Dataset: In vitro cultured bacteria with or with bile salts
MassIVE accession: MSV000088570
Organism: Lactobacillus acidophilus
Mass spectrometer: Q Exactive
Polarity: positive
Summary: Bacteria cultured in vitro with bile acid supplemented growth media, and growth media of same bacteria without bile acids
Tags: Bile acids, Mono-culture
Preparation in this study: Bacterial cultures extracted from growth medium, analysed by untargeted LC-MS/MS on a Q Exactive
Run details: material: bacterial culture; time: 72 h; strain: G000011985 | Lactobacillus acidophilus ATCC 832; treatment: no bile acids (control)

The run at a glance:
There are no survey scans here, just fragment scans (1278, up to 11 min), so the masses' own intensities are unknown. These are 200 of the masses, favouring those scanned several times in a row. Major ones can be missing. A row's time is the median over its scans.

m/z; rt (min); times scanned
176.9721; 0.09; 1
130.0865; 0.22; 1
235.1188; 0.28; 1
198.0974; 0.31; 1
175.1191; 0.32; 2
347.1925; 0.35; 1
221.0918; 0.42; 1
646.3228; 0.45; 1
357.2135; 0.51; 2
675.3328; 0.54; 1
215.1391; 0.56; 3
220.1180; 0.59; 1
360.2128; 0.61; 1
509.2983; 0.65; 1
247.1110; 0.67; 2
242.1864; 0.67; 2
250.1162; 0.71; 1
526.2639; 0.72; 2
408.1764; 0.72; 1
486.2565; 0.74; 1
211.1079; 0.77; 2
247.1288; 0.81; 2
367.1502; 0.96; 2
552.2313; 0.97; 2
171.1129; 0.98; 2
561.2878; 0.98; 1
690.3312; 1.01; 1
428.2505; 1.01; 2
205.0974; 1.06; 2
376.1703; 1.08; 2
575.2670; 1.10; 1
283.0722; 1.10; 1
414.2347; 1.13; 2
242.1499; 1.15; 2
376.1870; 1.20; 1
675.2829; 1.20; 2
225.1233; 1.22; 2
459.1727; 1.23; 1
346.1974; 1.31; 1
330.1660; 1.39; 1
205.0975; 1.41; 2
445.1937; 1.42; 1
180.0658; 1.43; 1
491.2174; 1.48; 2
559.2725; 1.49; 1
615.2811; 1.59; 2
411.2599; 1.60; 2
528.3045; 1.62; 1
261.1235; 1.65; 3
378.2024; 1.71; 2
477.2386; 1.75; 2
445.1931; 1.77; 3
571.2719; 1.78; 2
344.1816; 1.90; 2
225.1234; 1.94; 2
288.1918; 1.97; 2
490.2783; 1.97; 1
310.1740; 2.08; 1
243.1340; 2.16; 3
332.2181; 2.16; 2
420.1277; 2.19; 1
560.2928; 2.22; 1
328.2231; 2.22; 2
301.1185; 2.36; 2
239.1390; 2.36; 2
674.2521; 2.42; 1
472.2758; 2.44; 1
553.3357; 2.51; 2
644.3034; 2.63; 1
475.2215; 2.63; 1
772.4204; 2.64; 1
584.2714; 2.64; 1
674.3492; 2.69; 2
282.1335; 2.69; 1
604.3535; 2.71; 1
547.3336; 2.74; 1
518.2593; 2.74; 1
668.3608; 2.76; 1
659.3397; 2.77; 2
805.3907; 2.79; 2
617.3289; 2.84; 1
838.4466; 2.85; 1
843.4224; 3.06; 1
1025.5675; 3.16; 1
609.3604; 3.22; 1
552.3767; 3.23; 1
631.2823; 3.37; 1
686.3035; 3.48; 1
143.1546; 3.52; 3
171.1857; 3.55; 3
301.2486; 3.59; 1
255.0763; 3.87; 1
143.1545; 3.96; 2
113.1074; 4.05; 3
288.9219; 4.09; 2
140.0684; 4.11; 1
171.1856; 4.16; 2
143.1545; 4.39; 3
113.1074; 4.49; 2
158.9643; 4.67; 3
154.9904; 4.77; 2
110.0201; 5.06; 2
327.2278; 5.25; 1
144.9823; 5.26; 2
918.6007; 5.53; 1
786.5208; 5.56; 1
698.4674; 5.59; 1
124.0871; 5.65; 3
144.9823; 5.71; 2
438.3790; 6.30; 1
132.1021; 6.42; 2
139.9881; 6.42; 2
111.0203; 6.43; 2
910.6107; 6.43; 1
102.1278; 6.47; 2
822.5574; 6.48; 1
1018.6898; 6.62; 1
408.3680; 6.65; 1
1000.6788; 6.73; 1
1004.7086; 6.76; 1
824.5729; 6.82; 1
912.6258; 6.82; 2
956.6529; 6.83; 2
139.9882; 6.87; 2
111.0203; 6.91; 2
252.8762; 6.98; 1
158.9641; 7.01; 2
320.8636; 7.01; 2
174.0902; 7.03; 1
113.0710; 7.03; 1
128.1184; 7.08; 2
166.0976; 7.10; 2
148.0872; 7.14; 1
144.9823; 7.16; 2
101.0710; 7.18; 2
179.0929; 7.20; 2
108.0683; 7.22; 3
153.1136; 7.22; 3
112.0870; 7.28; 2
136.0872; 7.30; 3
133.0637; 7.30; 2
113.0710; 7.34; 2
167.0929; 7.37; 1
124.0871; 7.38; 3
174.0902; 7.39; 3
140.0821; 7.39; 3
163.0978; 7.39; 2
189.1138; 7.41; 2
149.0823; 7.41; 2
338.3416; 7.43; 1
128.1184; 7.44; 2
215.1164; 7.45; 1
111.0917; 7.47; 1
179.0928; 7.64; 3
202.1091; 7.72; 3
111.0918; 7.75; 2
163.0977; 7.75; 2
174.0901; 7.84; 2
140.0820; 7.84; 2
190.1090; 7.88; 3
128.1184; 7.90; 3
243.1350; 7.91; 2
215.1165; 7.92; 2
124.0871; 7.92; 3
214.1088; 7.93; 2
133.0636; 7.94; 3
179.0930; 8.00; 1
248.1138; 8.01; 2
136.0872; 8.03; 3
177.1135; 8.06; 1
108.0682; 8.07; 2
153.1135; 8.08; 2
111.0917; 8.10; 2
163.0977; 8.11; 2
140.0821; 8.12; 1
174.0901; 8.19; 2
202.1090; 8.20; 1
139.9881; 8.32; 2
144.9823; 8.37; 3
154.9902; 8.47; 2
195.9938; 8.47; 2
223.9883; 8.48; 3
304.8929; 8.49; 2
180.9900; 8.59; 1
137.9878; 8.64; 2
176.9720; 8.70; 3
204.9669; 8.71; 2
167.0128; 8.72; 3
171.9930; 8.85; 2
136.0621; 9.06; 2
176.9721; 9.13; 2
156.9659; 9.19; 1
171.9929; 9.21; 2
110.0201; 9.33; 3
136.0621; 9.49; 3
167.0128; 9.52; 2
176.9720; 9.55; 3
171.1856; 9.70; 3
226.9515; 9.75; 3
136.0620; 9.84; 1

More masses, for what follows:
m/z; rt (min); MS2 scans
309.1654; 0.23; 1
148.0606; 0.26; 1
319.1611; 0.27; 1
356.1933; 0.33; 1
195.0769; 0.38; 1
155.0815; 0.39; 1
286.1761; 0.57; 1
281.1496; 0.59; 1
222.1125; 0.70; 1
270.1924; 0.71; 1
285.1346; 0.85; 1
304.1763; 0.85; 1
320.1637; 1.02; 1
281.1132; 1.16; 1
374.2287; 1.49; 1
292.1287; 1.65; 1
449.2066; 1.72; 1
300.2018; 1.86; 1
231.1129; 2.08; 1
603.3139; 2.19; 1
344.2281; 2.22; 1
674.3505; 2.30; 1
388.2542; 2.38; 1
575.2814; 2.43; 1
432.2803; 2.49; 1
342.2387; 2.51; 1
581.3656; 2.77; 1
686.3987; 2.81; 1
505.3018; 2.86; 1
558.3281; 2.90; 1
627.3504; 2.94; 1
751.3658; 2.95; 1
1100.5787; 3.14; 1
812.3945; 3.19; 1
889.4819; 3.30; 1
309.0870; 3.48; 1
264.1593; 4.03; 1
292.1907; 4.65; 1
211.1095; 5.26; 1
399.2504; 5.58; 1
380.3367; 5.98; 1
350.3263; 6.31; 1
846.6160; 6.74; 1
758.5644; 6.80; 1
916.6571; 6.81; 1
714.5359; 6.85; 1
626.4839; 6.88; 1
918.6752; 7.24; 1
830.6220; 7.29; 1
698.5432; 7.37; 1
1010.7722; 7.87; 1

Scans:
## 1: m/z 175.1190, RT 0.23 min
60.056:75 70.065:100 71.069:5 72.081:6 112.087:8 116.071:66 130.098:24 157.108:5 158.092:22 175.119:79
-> Putatively Arginine (C6H14N4O2, [M+H]+): N=C(N)NCCCC(N)C(=O)O. Belongs to Carboxylic acids and derivatives.

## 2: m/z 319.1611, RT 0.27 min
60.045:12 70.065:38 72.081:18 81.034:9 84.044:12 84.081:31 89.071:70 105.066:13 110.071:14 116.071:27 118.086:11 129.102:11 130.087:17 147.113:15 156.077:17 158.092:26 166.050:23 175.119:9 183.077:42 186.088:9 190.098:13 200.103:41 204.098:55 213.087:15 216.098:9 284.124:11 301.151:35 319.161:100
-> Precursor loses H2O to 301.151, H2O + NH3 to 284.124. [M+H]+ of C12H22N4O6; a weak lead is Ala-Gln-Thr, CC(N)C(=O)NC(CCC(N)=O)C(=O)NC(C(=O)O)C(C)O or something close to it.
Chance of each structure for C12H22N4O6 [M+H]+:
- Ala-Gln-Thr, CC(N)C(=O)NC(CCC(N)=O)C(=O)NC(C(=O)O)C(C)O, p=35%
- other, p=65%

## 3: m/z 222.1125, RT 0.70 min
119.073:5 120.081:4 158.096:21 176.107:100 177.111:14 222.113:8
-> Precursor loses CH2O2 to 176.107, CH2O2 + H2O to 158.096. Tentatively 2-(2-oxopropylamino)-3-phenylpropanoic acid, CC(=O)CNC(Cc1ccccc1)C(=O)O (C12H15NO3, [M+H]+).
Chance of each structure for C12H15NO3 [M+H]+:
- 2-(2-oxopropylamino)-3-phenylpropanoic acid, CC(=O)CNC(Cc1ccccc1)C(=O)O, p=54%
- other, p=46%

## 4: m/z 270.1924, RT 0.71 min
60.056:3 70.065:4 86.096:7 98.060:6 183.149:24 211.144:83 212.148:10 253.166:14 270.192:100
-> Precursor loses NH3 to 253.166. [M+H]+ of C12H23N5O2; a weak lead is cyclo(L-Leu-Arg), CC(C)CC1NC(=O)C(CCCNC(=N)N)NC1=O or something close to it. Class: Carboxylic acids and derivatives.
Chance of each structure for C12H23N5O2 [M+H]+:
- cyclo(L-Leu-Arg), CC(C)CC1NC(=O)C(CCCNC(=N)N)NC1=O, p=36%
- CCC(C)C1NC(=O)C(CCCNC(=N)N)NC1=O (in silico), p=8%
- other, p=56%

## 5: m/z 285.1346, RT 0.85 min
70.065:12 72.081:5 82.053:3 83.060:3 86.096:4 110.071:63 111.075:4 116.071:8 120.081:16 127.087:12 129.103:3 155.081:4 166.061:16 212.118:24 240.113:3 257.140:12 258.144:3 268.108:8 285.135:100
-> Precursor loses NH3 to 268.108, CO to 257.140. Assigned product ions: 212.118 C13H14N3+, 120.081 C8H10N+, 110.071 C5H8N3+. [M+H]+ of C15H16N4O2; a weak lead is CYCLO(-HIS-PHE), O=C1NC(Cc2cnc[nH]2)C(=O)NC1Cc1ccccc1 or something close to it. Class: Carboxylic acids and derivatives.

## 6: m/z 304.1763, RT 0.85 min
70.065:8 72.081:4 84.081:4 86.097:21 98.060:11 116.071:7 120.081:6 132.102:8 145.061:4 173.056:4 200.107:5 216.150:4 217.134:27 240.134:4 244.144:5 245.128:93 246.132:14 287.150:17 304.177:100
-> Precursor loses NH3 to 287.150. Fragments: 245.128 C14H17N2O2+, 217.134 C13H17N2O+. [M+H]+ of C15H21N5O2; probably N=C(N)NCCCC1NC(=O)C(Cc2ccccc2)NC1=O or a near isomer. Class: Carboxylic acids and derivatives.

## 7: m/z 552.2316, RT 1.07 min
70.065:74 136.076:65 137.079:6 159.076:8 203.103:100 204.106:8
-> [M+H]+ of C24H33N5O10; a weak lead is CC(NC(=O)C(N)CC(=O)O)C(=O)NC(Cc1ccc(O)cc1)C(=O)N1CCCC1C(=O)NC(CO)C(=O)O or something close to it. Class: Polypeptides.
Chance of each structure for C24H33N5O10 [M+H]+:
- CC(NC(=O)C(N)CC(=O)O)C(=O)NC(Cc1ccc(O)cc1)C(=O)N1CCCC1C(=O)NC(CO)C(=O)O, p=24%
- NCC(=O)NC(CCC(=O)O)C(=O)NC(Cc1ccc(O)cc1)C(=O)N1CCCC1C(=O)NC(CO)C(=O)O (in silico), p=3%
- other, p=73%

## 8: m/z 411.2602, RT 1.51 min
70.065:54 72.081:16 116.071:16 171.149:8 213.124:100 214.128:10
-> [M+H]+ of C20H34N4O5; probably CC(C)C(N)C(=O)NC(C(=O)N1CCCC1C(=O)N1CCCC1C(=O)O)C(C)C or a near isomer. Class: Polypeptides.

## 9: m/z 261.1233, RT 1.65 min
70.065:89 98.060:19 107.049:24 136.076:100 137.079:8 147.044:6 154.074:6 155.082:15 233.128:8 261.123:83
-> Putatively cyclo(tyrosyl-prolyl) (C14H16N2O3, [M+H]+): O=C1NC(Cc2ccc(O)cc2)C(=O)N2CCCC12. Class: Organic acids and derivatives > Carboxylic acids and derivatives.

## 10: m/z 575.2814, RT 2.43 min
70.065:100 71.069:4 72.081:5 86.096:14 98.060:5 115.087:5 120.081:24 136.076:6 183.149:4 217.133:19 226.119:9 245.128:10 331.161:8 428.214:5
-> [M+H]+ of C27H38N6O8; a weak lead is NC(=O)CCC(NC(=O)C1CCCN1C(=O)C1CCCN1C(=O)C(N)Cc1ccccc1)C(=O)NC(CO)C(=O)O or something close to it. Class: Polypeptides.

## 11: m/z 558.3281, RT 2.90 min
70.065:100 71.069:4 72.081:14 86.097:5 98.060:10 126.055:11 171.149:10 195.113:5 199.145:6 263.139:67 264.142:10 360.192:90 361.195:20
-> [M+H]+ of C29H43N5O6; probably CC(C)C(N)C(=O)NC(C(=O)N1CCCC1C(=O)N1CCCC1C(=O)NC(Cc1ccccc1)C(=O)O)C(C)C or a near isomer. Class: Polypeptides.

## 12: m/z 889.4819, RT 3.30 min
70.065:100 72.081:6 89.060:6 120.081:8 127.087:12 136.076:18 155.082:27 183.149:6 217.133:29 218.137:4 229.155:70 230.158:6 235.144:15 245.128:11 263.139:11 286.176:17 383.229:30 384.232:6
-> [M+H]+ of C46H64N8O10; a weak lead is CCC(C)C(NC(=O)C1CCCN1C(=O)CNC(=O)C1CCCN1C(=O)C(Cc1ccccc1)NC(=O)C1CCCN1C(=O)C(Cc1ccc(O)cc1)NC(=O)C(N)C(C)C)C(=O)O or something close to it. Class: Carboxylic acids and derivatives.
Chance of each structure for C46H64N8O10 [M+H]+:
- CCC(C)C(NC(=O)C1CCCN1C(=O)CNC(=O)C1CCCN1C(=O)C(Cc1ccccc1)NC(=O)C1CCCN1C(=O)C(Cc1ccc(O)cc1)NC(=O)C(N)C(C)C)C(=O)O, p=23%
- CCC(C)C(NC(=O)C1CCCN1C(=O)CNC(=O)C1CCCN1C(=O)C(Cc1ccccc1)NC(=O)C1CCCN1C(=O)C(NC(=O)C(N)Cc1ccc(O)cc1)C(C)C)C(=O)O (in silico), p=3%
- other, p=74%

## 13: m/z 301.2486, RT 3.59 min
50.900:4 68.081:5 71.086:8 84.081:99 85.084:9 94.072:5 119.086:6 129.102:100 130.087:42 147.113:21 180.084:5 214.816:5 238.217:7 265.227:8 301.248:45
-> Fragments: 265.227 C16H29N2O+, 147.113 C6H15N2O2+, 130.087 C6H12NO2+, 129.102 C6H13N2O+, 84.081 C5H10N+, 71.086 C5H11+. Lys-C10:0, C16H32N2O3, [M+H]+, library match (level 2). SMILES CCCCCCCCCC(=O)NC(CCCCN)C(=O)O Alternative with the same formula: C10:0 N-Acyl Lysine (CCCCCCCCCC(=O)NCCCCC(N)C(=O)O).

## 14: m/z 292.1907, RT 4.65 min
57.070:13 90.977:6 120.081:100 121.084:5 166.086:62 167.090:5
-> [M+H]+ of C17H25NO3, probably Phe-C8:0, CCCCCCCC(=O)NC(Cc1ccccc1)C(=O)O. Class: Carboxylic acids and derivatives.
Chance of each structure for C17H25NO3 [M+H]+:
- Phe-C8:0, CCCCCCCC(=O)NC(Cc1ccccc1)C(=O)O, p=71%
- other, p=29%

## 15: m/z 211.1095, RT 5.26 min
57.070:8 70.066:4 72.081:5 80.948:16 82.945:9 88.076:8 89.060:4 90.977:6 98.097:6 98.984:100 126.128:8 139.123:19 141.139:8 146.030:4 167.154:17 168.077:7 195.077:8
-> [M+H]+ of C8H19O4P; a weak lead is Di-n-butyl phosphate, CCCCOP(=O)(O)OCCCC or something close to it. Class: Organic phosphoric acids and derivatives.
Chance of each structure for C8H19O4P [M+H]+:
- Di-n-butyl phosphate, CCCCOP(=O)(O)OCCCC, p=41%
- 2-Ethylhexyl dihydrogen phosphate, CCCCC(CC)COP(=O)(O)O, p=8%
- Octyl dihydrogen phosphate, CCCCCCCCOP(=O)(O)O, p=6%
- other, p=45%

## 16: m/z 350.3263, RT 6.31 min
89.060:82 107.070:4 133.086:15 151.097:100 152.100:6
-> Peaks explained: 151.097 C6H15O4+, 107.070 C4H11O3+. [M+NH4]+ of C19H40O4; a weak lead is 2-[2-(2-tridecoxyethoxy)ethoxy]ethanol, CCCCCCCCCCCCCOCCOCCOCCO or something close to it. Class: Organooxygen compounds.

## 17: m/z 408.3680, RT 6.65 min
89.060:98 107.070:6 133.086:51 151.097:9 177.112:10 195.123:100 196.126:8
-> [M+NH4]+ of C22H46O5; a weak lead is 2-[2-[2-(2-tetradecoxyethoxy)ethoxy]ethoxy]ethanol, CCCCCCCCCCCCCCOCCOCCOCCOCCO or something close to it. Class: Organooxygen compounds.

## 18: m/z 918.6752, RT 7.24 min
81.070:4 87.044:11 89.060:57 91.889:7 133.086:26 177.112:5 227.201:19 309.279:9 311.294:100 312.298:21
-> Fragment formulas: 311.294 C20H39O2+, 309.279 C20H37O2+, 227.201 C14H27O2+, 133.086 C6H13O3+, 89.060 C4H9O2+, 87.044 C4H7O2+. [M+NH4]+ of C46H92O16; a weak lead is CCCCCCCCCCCCCCCCCC(=O)OCCOCCOCCOCCOCCOCCOCCOCCOCCOCCOCCOCCOCCOCCO or something close to it. Class: Fatty Acyls.

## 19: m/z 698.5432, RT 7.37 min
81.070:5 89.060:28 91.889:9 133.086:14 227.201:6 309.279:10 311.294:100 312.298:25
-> Peaks explained: 311.294 C20H39O2+, 309.279 C20H37O2+, 133.086 C6H13O3+, 89.060 C4H9O2+. [M+NH4]+ of C36H72O11; probably CCCCCCCCCCCCCCCCCC(=O)OCCOCCOCCOCCOCCOCCOCCOCCOCCO or a near isomer. Class: Fatty Acyls.

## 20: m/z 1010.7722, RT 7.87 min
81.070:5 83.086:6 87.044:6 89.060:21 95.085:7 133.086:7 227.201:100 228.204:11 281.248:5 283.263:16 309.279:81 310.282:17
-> [M+NH4]+ of C54H104O15; probably CCCCCCCCC=CCCCCCCCC(=O)OCCOCCOCCOCCOCCOCCOCCOCCOCCOCCOCCOCCOC(=O)CCCCCCCCCCC or a near isomer.

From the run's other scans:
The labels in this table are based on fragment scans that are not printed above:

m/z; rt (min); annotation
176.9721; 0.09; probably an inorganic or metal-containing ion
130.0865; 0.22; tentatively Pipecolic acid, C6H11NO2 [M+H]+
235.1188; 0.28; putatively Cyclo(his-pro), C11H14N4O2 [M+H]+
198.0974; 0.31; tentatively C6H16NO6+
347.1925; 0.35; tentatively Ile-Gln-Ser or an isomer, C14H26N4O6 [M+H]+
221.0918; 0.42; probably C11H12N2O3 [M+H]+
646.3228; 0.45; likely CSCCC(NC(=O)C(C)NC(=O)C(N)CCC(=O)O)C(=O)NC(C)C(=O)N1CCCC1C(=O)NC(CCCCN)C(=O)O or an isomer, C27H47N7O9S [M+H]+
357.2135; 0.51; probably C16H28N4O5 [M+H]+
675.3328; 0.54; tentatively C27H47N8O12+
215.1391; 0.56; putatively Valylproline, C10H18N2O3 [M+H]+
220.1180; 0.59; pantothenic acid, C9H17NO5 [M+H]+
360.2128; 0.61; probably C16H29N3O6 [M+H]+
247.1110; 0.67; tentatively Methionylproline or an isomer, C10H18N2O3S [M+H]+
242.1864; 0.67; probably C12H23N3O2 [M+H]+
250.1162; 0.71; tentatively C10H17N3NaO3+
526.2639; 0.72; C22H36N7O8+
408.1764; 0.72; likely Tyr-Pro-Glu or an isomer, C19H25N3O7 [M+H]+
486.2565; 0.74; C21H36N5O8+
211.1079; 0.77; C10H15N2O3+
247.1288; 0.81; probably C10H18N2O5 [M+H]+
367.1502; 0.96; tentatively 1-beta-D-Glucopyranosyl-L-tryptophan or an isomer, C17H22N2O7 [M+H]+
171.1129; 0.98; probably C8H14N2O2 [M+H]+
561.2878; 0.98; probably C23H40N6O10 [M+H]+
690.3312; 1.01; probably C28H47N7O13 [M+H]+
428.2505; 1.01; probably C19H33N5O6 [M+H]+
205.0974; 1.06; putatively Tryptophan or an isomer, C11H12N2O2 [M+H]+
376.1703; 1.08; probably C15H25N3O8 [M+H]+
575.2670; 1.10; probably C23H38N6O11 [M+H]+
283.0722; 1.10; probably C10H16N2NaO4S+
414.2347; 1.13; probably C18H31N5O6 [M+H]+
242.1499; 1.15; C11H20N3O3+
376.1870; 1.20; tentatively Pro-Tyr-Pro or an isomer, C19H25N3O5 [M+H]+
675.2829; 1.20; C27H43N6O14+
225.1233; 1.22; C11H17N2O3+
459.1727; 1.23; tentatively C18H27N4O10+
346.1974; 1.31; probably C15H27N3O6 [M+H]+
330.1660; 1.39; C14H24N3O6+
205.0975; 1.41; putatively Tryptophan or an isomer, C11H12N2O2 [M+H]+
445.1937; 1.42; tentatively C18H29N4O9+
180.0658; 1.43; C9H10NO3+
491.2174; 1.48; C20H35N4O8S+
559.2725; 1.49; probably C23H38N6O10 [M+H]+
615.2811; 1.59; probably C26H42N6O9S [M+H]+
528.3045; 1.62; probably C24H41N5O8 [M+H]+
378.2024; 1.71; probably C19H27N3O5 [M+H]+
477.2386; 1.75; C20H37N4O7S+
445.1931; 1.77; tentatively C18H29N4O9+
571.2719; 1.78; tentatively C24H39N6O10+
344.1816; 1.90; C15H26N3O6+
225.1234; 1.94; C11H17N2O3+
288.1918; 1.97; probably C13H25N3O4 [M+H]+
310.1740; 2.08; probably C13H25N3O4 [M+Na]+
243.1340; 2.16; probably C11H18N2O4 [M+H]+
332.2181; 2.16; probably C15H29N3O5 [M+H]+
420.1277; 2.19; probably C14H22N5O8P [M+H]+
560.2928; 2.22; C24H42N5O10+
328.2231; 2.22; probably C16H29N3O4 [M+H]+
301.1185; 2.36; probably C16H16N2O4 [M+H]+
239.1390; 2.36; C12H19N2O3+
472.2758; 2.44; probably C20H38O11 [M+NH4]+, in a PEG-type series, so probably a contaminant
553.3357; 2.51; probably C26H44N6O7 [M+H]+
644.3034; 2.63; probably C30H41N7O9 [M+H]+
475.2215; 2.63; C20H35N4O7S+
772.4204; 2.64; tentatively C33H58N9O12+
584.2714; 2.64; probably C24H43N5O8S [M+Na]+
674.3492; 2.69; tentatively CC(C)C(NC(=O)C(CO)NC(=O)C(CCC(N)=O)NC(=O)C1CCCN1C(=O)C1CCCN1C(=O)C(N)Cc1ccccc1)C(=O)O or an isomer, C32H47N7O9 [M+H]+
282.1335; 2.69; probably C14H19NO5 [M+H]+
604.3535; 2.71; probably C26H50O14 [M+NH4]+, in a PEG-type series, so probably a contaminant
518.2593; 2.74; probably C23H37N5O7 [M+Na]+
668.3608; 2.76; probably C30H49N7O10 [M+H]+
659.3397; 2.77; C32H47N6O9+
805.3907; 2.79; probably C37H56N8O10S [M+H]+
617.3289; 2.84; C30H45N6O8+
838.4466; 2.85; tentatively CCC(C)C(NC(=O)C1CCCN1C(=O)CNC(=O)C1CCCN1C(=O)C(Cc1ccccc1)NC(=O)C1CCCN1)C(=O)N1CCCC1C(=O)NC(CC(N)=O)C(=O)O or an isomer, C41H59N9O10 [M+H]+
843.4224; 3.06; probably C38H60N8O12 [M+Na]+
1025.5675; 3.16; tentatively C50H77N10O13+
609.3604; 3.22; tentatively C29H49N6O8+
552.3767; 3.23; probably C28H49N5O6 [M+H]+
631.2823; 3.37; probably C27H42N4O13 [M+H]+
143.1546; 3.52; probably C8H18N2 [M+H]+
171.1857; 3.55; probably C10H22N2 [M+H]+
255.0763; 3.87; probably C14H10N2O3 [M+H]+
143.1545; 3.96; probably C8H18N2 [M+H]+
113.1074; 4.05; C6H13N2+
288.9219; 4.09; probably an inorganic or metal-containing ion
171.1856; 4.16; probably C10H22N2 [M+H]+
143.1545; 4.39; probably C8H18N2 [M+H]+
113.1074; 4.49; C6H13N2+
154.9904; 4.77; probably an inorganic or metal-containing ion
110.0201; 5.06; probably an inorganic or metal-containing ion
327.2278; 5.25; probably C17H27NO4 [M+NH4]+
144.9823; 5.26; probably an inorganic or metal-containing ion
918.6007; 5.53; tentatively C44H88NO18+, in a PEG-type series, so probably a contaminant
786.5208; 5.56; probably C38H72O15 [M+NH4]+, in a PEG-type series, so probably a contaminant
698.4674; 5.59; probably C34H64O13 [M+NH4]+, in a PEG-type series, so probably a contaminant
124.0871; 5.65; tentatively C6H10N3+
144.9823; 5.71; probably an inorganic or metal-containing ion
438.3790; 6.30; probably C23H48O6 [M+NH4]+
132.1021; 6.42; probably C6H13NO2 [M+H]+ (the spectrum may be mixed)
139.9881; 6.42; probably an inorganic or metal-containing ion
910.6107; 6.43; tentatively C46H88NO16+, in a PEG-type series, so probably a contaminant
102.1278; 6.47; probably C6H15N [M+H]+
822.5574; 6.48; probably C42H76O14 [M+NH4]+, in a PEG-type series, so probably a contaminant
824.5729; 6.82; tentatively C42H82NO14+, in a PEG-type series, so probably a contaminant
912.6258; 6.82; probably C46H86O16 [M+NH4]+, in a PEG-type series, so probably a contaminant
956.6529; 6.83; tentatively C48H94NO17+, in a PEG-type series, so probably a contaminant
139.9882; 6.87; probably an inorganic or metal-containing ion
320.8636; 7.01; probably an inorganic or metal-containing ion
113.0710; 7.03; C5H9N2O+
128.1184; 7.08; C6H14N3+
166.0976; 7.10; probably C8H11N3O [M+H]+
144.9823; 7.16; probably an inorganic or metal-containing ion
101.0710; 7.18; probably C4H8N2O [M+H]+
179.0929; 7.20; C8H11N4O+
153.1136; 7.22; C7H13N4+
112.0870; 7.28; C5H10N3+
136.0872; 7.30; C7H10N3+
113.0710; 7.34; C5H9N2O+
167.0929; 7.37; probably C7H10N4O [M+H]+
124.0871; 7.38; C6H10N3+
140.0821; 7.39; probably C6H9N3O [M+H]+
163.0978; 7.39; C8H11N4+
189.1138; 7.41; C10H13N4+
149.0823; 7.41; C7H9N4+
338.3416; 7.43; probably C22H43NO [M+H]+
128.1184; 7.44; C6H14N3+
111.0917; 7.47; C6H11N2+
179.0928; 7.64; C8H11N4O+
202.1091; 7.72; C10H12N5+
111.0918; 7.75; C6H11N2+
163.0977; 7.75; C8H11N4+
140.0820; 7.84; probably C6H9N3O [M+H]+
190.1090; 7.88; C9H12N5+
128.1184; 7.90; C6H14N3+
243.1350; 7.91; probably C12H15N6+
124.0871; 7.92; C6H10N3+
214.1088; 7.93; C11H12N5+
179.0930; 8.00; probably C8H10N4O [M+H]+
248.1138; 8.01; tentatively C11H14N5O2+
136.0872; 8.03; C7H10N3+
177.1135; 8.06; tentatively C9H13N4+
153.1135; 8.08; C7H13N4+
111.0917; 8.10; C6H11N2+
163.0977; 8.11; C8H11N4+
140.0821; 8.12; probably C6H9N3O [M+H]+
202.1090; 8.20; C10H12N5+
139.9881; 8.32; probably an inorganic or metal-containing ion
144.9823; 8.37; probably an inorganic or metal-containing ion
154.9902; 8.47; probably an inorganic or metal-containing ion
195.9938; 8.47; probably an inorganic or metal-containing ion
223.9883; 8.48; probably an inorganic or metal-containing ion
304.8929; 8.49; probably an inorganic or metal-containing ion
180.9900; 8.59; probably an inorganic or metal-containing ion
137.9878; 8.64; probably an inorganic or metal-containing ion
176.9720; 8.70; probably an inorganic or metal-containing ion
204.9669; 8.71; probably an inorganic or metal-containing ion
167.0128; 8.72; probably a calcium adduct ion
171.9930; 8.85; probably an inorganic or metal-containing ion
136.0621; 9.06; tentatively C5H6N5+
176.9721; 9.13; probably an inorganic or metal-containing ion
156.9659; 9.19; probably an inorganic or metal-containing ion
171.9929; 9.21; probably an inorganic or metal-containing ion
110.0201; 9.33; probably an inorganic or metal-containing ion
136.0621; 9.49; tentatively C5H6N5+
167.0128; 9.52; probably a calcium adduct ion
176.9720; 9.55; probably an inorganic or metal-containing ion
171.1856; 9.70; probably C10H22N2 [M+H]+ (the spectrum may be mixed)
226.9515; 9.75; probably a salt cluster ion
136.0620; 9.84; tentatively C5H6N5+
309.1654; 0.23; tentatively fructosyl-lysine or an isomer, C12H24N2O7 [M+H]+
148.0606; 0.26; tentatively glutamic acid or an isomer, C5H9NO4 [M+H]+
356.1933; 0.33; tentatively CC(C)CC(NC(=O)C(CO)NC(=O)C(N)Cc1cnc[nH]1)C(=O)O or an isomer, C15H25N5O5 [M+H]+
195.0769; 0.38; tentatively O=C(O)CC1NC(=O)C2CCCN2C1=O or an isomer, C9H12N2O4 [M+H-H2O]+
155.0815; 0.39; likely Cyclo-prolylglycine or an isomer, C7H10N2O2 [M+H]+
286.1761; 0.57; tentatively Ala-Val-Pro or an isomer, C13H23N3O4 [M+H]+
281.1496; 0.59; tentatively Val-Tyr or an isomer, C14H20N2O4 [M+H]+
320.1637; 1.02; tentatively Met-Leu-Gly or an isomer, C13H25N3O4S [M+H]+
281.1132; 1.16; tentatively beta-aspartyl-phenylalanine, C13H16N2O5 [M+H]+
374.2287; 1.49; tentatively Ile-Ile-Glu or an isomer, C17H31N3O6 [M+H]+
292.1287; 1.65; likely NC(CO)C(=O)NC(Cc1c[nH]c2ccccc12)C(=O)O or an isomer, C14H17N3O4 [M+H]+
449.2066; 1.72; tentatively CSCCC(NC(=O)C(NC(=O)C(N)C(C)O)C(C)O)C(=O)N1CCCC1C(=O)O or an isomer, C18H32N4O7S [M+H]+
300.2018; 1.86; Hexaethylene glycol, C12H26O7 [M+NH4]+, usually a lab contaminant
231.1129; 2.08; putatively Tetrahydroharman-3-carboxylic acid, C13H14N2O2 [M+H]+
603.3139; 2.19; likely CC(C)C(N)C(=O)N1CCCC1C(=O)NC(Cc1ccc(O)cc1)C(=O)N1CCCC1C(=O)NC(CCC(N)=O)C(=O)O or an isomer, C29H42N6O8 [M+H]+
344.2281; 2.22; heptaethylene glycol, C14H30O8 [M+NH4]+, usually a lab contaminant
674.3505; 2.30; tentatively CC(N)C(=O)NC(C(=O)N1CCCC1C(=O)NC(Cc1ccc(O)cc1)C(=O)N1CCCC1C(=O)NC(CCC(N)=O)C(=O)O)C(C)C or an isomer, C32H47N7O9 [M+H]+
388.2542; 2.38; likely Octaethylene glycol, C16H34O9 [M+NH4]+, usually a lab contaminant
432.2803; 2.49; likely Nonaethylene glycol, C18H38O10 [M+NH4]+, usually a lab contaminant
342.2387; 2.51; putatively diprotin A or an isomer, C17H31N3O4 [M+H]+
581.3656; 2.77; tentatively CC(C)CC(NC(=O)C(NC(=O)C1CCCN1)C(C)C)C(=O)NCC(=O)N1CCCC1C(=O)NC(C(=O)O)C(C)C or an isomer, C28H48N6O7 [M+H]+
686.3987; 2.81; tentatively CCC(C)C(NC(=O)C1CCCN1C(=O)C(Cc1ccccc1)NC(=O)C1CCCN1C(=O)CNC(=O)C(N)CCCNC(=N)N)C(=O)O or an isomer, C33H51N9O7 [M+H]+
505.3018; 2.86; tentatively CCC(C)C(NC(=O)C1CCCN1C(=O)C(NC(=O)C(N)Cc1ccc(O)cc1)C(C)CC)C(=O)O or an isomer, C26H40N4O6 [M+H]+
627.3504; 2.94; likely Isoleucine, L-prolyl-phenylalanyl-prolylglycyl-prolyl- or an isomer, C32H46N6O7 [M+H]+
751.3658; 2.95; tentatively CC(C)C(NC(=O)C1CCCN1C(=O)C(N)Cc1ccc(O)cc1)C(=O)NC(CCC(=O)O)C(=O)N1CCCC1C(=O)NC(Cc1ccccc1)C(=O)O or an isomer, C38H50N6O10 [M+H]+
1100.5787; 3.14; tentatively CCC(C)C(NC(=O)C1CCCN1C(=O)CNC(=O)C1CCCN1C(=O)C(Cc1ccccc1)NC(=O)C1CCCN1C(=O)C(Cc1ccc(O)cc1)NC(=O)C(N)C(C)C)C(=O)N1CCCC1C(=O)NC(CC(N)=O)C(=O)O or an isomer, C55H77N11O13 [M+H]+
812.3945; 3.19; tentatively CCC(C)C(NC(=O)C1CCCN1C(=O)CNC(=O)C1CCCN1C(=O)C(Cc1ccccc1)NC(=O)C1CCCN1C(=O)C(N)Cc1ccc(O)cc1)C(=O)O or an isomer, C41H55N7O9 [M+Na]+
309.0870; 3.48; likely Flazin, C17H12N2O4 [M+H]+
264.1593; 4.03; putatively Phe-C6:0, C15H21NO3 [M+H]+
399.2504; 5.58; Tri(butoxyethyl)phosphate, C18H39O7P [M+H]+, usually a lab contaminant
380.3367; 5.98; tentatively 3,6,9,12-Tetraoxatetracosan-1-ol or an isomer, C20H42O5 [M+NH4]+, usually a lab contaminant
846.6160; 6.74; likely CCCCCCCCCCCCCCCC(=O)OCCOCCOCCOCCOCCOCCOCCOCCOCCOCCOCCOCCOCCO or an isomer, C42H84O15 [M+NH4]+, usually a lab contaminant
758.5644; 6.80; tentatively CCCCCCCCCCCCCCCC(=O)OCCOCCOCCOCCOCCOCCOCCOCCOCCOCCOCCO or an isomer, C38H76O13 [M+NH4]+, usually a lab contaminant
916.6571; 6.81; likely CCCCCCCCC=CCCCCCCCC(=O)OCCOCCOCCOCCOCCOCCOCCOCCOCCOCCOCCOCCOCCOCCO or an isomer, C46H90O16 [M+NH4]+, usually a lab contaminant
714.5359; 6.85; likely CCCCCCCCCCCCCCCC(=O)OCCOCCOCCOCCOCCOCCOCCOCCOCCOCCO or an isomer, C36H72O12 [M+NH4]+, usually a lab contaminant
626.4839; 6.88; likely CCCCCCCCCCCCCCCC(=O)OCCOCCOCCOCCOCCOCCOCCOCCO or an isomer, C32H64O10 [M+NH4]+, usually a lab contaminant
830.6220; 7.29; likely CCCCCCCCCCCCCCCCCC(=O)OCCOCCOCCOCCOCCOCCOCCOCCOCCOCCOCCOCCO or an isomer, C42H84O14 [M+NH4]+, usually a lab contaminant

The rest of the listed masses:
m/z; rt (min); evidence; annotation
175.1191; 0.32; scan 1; putatively Arginine, C6H14N4O2 [M+H]+
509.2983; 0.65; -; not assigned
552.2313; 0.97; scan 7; tentatively CC(NC(=O)C(N)CC(=O)O)C(=O)NC(Cc1ccc(O)cc1)C(=O)N1CCCC1C(=O)NC(CO)C(=O)O or an isomer, C24H33N5O10 [M+H]+
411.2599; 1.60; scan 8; likely CC(C)C(N)C(=O)NC(C(=O)N1CCCC1C(=O)N1CCCC1C(=O)O)C(C)C or an isomer, C20H34N4O5 [M+H]+
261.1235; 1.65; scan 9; putatively cyclo(tyrosyl-prolyl), C14H16N2O3 [M+H]+
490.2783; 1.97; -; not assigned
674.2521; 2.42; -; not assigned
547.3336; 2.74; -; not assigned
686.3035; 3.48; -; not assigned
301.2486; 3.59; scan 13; putatively Lys-C10:0 or an isomer, C16H32N2O3 [M+H]+
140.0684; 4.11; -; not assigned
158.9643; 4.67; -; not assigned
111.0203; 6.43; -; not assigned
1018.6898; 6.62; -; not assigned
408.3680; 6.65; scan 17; tentatively 2-[2-[2-(2-tetradecoxyethoxy)ethoxy]ethoxy]ethanol or an isomer, C22H46O5 [M+NH4]+, usually a lab contaminant
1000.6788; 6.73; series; likely a PEG-type polymer or detergent, in a series 44.026 Da apart in neutral mass
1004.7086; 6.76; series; likely a PEG-type polymer or detergent, in a series 44.026 Da apart in neutral mass
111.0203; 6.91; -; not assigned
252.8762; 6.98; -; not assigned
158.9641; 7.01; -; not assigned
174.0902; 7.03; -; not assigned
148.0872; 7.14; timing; probably [M+H-H2O]+ of the molecule that gives 166.0976 (C8H11N3O)
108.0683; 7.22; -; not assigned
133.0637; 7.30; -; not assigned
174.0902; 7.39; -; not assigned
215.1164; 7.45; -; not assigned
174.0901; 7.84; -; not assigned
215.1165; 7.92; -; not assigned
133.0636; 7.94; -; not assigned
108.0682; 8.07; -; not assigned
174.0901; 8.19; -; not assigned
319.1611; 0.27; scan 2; tentatively Ala-Gln-Thr or an isomer, C12H22N4O6 [M+H]+
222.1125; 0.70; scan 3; tentatively 2-(2-oxopropylamino)-3-phenylpropanoic acid, C12H15NO3 [M+H]+
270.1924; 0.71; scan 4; tentatively cyclo(L-Leu-Arg) or an isomer, C12H23N5O2 [M+H]+
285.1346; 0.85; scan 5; tentatively CYCLO(-HIS-PHE) or an isomer, C15H16N4O2 [M+H]+
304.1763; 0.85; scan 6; likely N=C(N)NCCCC1NC(=O)C(Cc2ccccc2)NC1=O or an isomer, C15H21N5O2 [M+H]+
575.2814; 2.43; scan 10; tentatively NC(=O)CCC(NC(=O)C1CCCN1C(=O)C1CCCN1C(=O)C(N)Cc1ccccc1)C(=O)NC(CO)C(=O)O or an isomer, C27H38N6O8 [M+H]+
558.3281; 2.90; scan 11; likely CC(C)C(N)C(=O)NC(C(=O)N1CCCC1C(=O)N1CCCC1C(=O)NC(Cc1ccccc1)C(=O)O)C(C)C or an isomer, C29H43N5O6 [M+H]+
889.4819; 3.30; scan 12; tentatively CCC(C)C(NC(=O)C1CCCN1C(=O)CNC(=O)C1CCCN1C(=O)C(Cc1ccccc1)NC(=O)C1CCCN1C(=O)C(Cc1ccc(O)cc1)NC(=O)C(N)C(C)C)C(=O)O or an isomer, C46H64N8O10 [M+H]+
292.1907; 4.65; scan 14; likely Phe-C8:0, C17H25NO3 [M+H]+
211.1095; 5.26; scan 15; tentatively Di-n-butyl phosphate or an isomer, C8H19O4P [M+H]+, usually a lab contaminant
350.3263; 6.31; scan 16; tentatively 2-[2-(2-tridecoxyethoxy)ethoxy]ethanol or an isomer, C19H40O4 [M+NH4]+, usually a lab contaminant
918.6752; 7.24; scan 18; tentatively CCCCCCCCCCCCCCCCCC(=O)OCCOCCOCCOCCOCCOCCOCCOCCOCCOCCOCCOCCOCCOCCO or an isomer, C46H92O16 [M+NH4]+, usually a lab contaminant
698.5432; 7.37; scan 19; likely CCCCCCCCCCCCCCCCCC(=O)OCCOCCOCCOCCOCCOCCOCCOCCOCCO or an isomer, C36H72O11 [M+NH4]+, usually a lab contaminant
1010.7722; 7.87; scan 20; likely CCCCCCCCC=CCCCCCCCC(=O)OCCOCCOCCOCCOCCOCCOCCOCCOCCOCCOCCOCCOC(=O)CCCCCCCCCCC or an isomer, C54H104O15 [M+NH4]+, usually a lab contaminant

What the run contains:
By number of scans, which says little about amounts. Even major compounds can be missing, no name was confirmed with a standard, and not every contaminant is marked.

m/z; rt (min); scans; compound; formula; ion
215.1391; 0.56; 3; putatively Valylproline; C10H18N2O3; [M+H]+
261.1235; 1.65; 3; putatively cyclo(tyrosyl-prolyl); C14H16N2O3; [M+H]+
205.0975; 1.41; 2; putatively Tryptophan or an isomer; C11H12N2O2; [M+H]+
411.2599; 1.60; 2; likely CC(C)C(N)C(=O)NC(C(=O)N1CCCC1C(=O)N1CCCC1C(=O)O)C(C)C or an isomer; C20H34N4O5; [M+H]+
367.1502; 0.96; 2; tentatively 1-beta-D-Glucopyranosyl-L-tryptophan or an isomer; C17H22N2O7; [M+H]+
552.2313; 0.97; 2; tentatively CC(NC(=O)C(N)CC(=O)O)C(=O)NC(Cc1ccc(O)cc1)C(=O)N1CCCC1C(=O)NC(CO)C(=O)O or an isomer; C24H33N5O10; [M+H]+
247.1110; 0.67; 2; tentatively Methionylproline or an isomer; C10H18N2O3S; [M+H]+
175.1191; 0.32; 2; putatively Arginine; C6H14N4O2; [M+H]+
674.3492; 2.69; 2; tentatively CC(C)C(NC(=O)C(CO)NC(=O)C(CCC(N)=O)NC(=O)C1CCCN1C(=O)C1CCCN1C(=O)C(N)Cc1ccccc1)C(=O)O or an isomer; C32H47N7O9; [M+H]+
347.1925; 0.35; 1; tentatively Ile-Gln-Ser or an isomer; C14H26N4O6; [M+H]+
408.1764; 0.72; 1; likely Tyr-Pro-Glu or an isomer; C19H25N3O7; [M+H]+
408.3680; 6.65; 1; tentatively 2-[2-[2-(2-tetradecoxyethoxy)ethoxy]ethoxy]ethanol or an isomer, usually a lab contaminant; C22H46O5; [M+NH4]+
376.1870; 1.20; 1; tentatively Pro-Tyr-Pro or an isomer; C19H25N3O5; [M+H]+
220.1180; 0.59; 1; pantothenic acid; C9H17NO5; [M+H]+
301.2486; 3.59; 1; putatively Lys-C10:0 or an isomer; C16H32N2O3; [M+H]+
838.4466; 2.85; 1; tentatively CCC(C)C(NC(=O)C1CCCN1C(=O)CNC(=O)C1CCCN1C(=O)C(Cc1ccccc1)NC(=O)C1CCCN1)C(=O)N1CCCC1C(=O)NC(CC(N)=O)C(=O)O or an isomer; C41H59N9O10; [M+H]+
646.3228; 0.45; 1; likely CSCCC(NC(=O)C(C)NC(=O)C(N)CCC(=O)O)C(=O)NC(C)C(=O)N1CCCC1C(=O)NC(CCCCN)C(=O)O or an isomer; C27H47N7O9S; [M+H]+
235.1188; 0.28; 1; putatively Cyclo(his-pro); C11H14N4O2; [M+H]+
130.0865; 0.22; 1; tentatively Pipecolic acid; C6H11NO2; [M+H]+
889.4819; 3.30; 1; tentatively CCC(C)C(NC(=O)C1CCCN1C(=O)CNC(=O)C1CCCN1C(=O)C(Cc1ccccc1)NC(=O)C1CCCN1C(=O)C(Cc1ccc(O)cc1)NC(=O)C(N)C(C)C)C(=O)O or an isomer; C46H64N8O10; [M+H]+
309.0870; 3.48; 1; likely Flazin; C17H12N2O4; [M+H]+
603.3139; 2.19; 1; likely CC(C)C(N)C(=O)N1CCCC1C(=O)NC(Cc1ccc(O)cc1)C(=O)N1CCCC1C(=O)NC(CCC(N)=O)C(=O)O or an isomer; C29H42N6O8; [M+H]+
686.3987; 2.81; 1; tentatively CCC(C)C(NC(=O)C1CCCN1C(=O)C(Cc1ccccc1)NC(=O)C1CCCN1C(=O)CNC(=O)C(N)CCCNC(=N)N)C(=O)O or an isomer; C33H51N9O7; [M+H]+
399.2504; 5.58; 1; Tri(butoxyethyl)phosphate, usually a lab contaminant; C18H39O7P; [M+H]+
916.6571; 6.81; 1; likely CCCCCCCCC=CCCCCCCCC(=O)OCCOCCOCCOCCOCCOCCOCCOCCOCCOCCOCCOCCOCCOCCO or an isomer, usually a lab contaminant; C46H90O16; [M+NH4]+
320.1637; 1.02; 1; tentatively Met-Leu-Gly or an isomer; C13H25N3O4S; [M+H]+
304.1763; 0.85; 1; likely N=C(N)NCCCC1NC(=O)C(Cc2ccccc2)NC1=O or an isomer; C15H21N5O2; [M+H]+
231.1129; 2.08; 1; putatively Tetrahydroharman-3-carboxylic acid; C13H14N2O2; [M+H]+
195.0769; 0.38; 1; tentatively O=C(O)CC1NC(=O)C2CCCN2C1=O or an isomer; C9H12N2O4; [M+H-H2O]+
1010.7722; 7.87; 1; likely CCCCCCCCC=CCCCCCCCC(=O)OCCOCCOCCOCCOCCOCCOCCOCCOCCOCCOCCOCCOC(=O)CCCCCCCCCCC or an isomer, usually a lab contaminant; C54H104O15; [M+NH4]+
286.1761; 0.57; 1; tentatively Ala-Val-Pro or an isomer; C13H23N3O4; [M+H]+
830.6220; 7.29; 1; likely CCCCCCCCCCCCCCCCCC(=O)OCCOCCOCCOCCOCCOCCOCCOCCOCCOCCOCCOCCO or an isomer, usually a lab contaminant; C42H84O14; [M+NH4]+
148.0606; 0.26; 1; tentatively glutamic acid or an isomer; C5H9NO4; [M+H]+
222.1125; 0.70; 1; tentatively 2-(2-oxopropylamino)-3-phenylpropanoic acid; C12H15NO3; [M+H]+
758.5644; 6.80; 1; tentatively CCCCCCCCCCCCCCCC(=O)OCCOCCOCCOCCOCCOCCOCCOCCOCCOCCOCCO or an isomer, usually a lab contaminant; C38H76O13; [M+NH4]+
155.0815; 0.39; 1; likely Cyclo-prolylglycine or an isomer; C7H10N2O2; [M+H]+
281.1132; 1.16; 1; tentatively beta-aspartyl-phenylalanine; C13H16N2O5; [M+H]+
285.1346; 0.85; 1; tentatively CYCLO(-HIS-PHE) or an isomer; C15H16N4O2; [M+H]+
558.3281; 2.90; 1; likely CC(C)C(N)C(=O)NC(C(=O)N1CCCC1C(=O)N1CCCC1C(=O)NC(Cc1ccccc1)C(=O)O)C(C)C or an isomer; C29H43N5O6; [M+H]+
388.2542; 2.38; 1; likely Octaethylene glycol, usually a lab contaminant; C16H34O9; [M+NH4]+
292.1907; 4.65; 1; likely Phe-C8:0; C17H25NO3; [M+H]+
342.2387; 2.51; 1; putatively diprotin A or an isomer; C17H31N3O4; [M+H]+
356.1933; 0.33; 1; tentatively CC(C)CC(NC(=O)C(CO)NC(=O)C(N)Cc1cnc[nH]1)C(=O)O or an isomer; C15H25N5O5; [M+H]+
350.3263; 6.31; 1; tentatively 2-[2-(2-tridecoxyethoxy)ethoxy]ethanol or an isomer, usually a lab contaminant; C19H40O4; [M+NH4]+
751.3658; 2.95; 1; tentatively CC(C)C(NC(=O)C1CCCN1C(=O)C(N)Cc1ccc(O)cc1)C(=O)NC(CCC(=O)O)C(=O)N1CCCC1C(=O)NC(Cc1ccccc1)C(=O)O or an isomer; C38H50N6O10; [M+H]+
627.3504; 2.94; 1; likely Isoleucine, L-prolyl-phenylalanyl-prolylglycyl-prolyl- or an isomer; C32H46N6O7; [M+H]+
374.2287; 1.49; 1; tentatively Ile-Ile-Glu or an isomer; C17H31N3O6; [M+H]+
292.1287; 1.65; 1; likely NC(CO)C(=O)NC(Cc1c[nH]c2ccccc12)C(=O)O or an isomer; C14H17N3O4; [M+H]+
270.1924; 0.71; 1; tentatively cyclo(L-Leu-Arg) or an isomer; C12H23N5O2; [M+H]+
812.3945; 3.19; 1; tentatively CCC(C)C(NC(=O)C1CCCN1C(=O)CNC(=O)C1CCCN1C(=O)C(Cc1ccccc1)NC(=O)C1CCCN1C(=O)C(N)Cc1ccc(O)cc1)C(=O)O or an isomer; C41H55N7O9; [M+Na]+
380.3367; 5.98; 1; tentatively 3,6,9,12-Tetraoxatetracosan-1-ol or an isomer, usually a lab contaminant; C20H42O5; [M+NH4]+
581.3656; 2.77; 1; tentatively CC(C)CC(NC(=O)C(NC(=O)C1CCCN1)C(C)C)C(=O)NCC(=O)N1CCCC1C(=O)NC(C(=O)O)C(C)C or an isomer; C28H48N6O7; [M+H]+
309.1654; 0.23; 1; tentatively fructosyl-lysine or an isomer; C12H24N2O7; [M+H]+
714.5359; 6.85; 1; likely CCCCCCCCCCCCCCCC(=O)OCCOCCOCCOCCOCCOCCOCCOCCOCCOCCO or an isomer, usually a lab contaminant; C36H72O12; [M+NH4]+
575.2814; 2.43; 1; tentatively NC(=O)CCC(NC(=O)C1CCCN1C(=O)C1CCCN1C(=O)C(N)Cc1ccccc1)C(=O)NC(CO)C(=O)O or an isomer; C27H38N6O8; [M+H]+
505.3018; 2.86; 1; tentatively CCC(C)C(NC(=O)C1CCCN1C(=O)C(NC(=O)C(N)Cc1ccc(O)cc1)C(C)CC)C(=O)O or an isomer; C26H40N4O6; [M+H]+
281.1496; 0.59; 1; tentatively Val-Tyr or an isomer; C14H20N2O4; [M+H]+
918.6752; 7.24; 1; tentatively CCCCCCCCCCCCCCCCCC(=O)OCCOCCOCCOCCOCCOCCOCCOCCOCCOCCOCCOCCOCCOCCO or an isomer, usually a lab contaminant; C46H92O16; [M+NH4]+
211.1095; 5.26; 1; tentatively Di-n-butyl phosphate or an isomer, usually a lab contaminant; C8H19O4P; [M+H]+
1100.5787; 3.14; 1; tentatively CCC(C)C(NC(=O)C1CCCN1C(=O)CNC(=O)C1CCCN1C(=O)C(Cc1ccccc1)NC(=O)C1CCCN1C(=O)C(Cc1ccc(O)cc1)NC(=O)C(N)C(C)C)C(=O)N1CCCC1C(=O)NC(CC(N)=O)C(=O)O or an isomer; C55H77N11O13; [M+H]+
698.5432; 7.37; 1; likely CCCCCCCCCCCCCCCCCC(=O)OCCOCCOCCOCCOCCOCCOCCOCCOCCO or an isomer, usually a lab contaminant; C36H72O11; [M+NH4]+
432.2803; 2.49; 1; likely Nonaethylene glycol, usually a lab contaminant; C18H38O10; [M+NH4]+
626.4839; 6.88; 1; likely CCCCCCCCCCCCCCCC(=O)OCCOCCOCCOCCOCCOCCOCCOCCO or an isomer, usually a lab contaminant; C32H64O10; [M+NH4]+
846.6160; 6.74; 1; likely CCCCCCCCCCCCCCCC(=O)OCCOCCOCCOCCOCCOCCOCCOCCOCCOCCOCCOCCOCCO or an isomer, usually a lab contaminant; C42H84O15; [M+NH4]+
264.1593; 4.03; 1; putatively Phe-C6:0; C15H21NO3; [M+H]+
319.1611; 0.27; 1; tentatively Ala-Gln-Thr or an isomer; C12H22N4O6; [M+H]+
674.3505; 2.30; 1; tentatively CC(N)C(=O)NC(C(=O)N1CCCC1C(=O)NC(Cc1ccc(O)cc1)C(=O)N1CCCC1C(=O)NC(CCC(N)=O)C(=O)O)C(C)C or an isomer; C32H47N7O9; [M+H]+
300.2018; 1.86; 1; Hexaethylene glycol, usually a lab contaminant; C12H26O7; [M+NH4]+
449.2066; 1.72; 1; tentatively CSCCC(NC(=O)C(NC(=O)C(N)C(C)O)C(C)O)C(=O)N1CCCC1C(=O)O or an isomer; C18H32N4O7S; [M+H]+
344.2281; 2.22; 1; heptaethylene glycol, usually a lab contaminant; C14H30O8; [M+NH4]+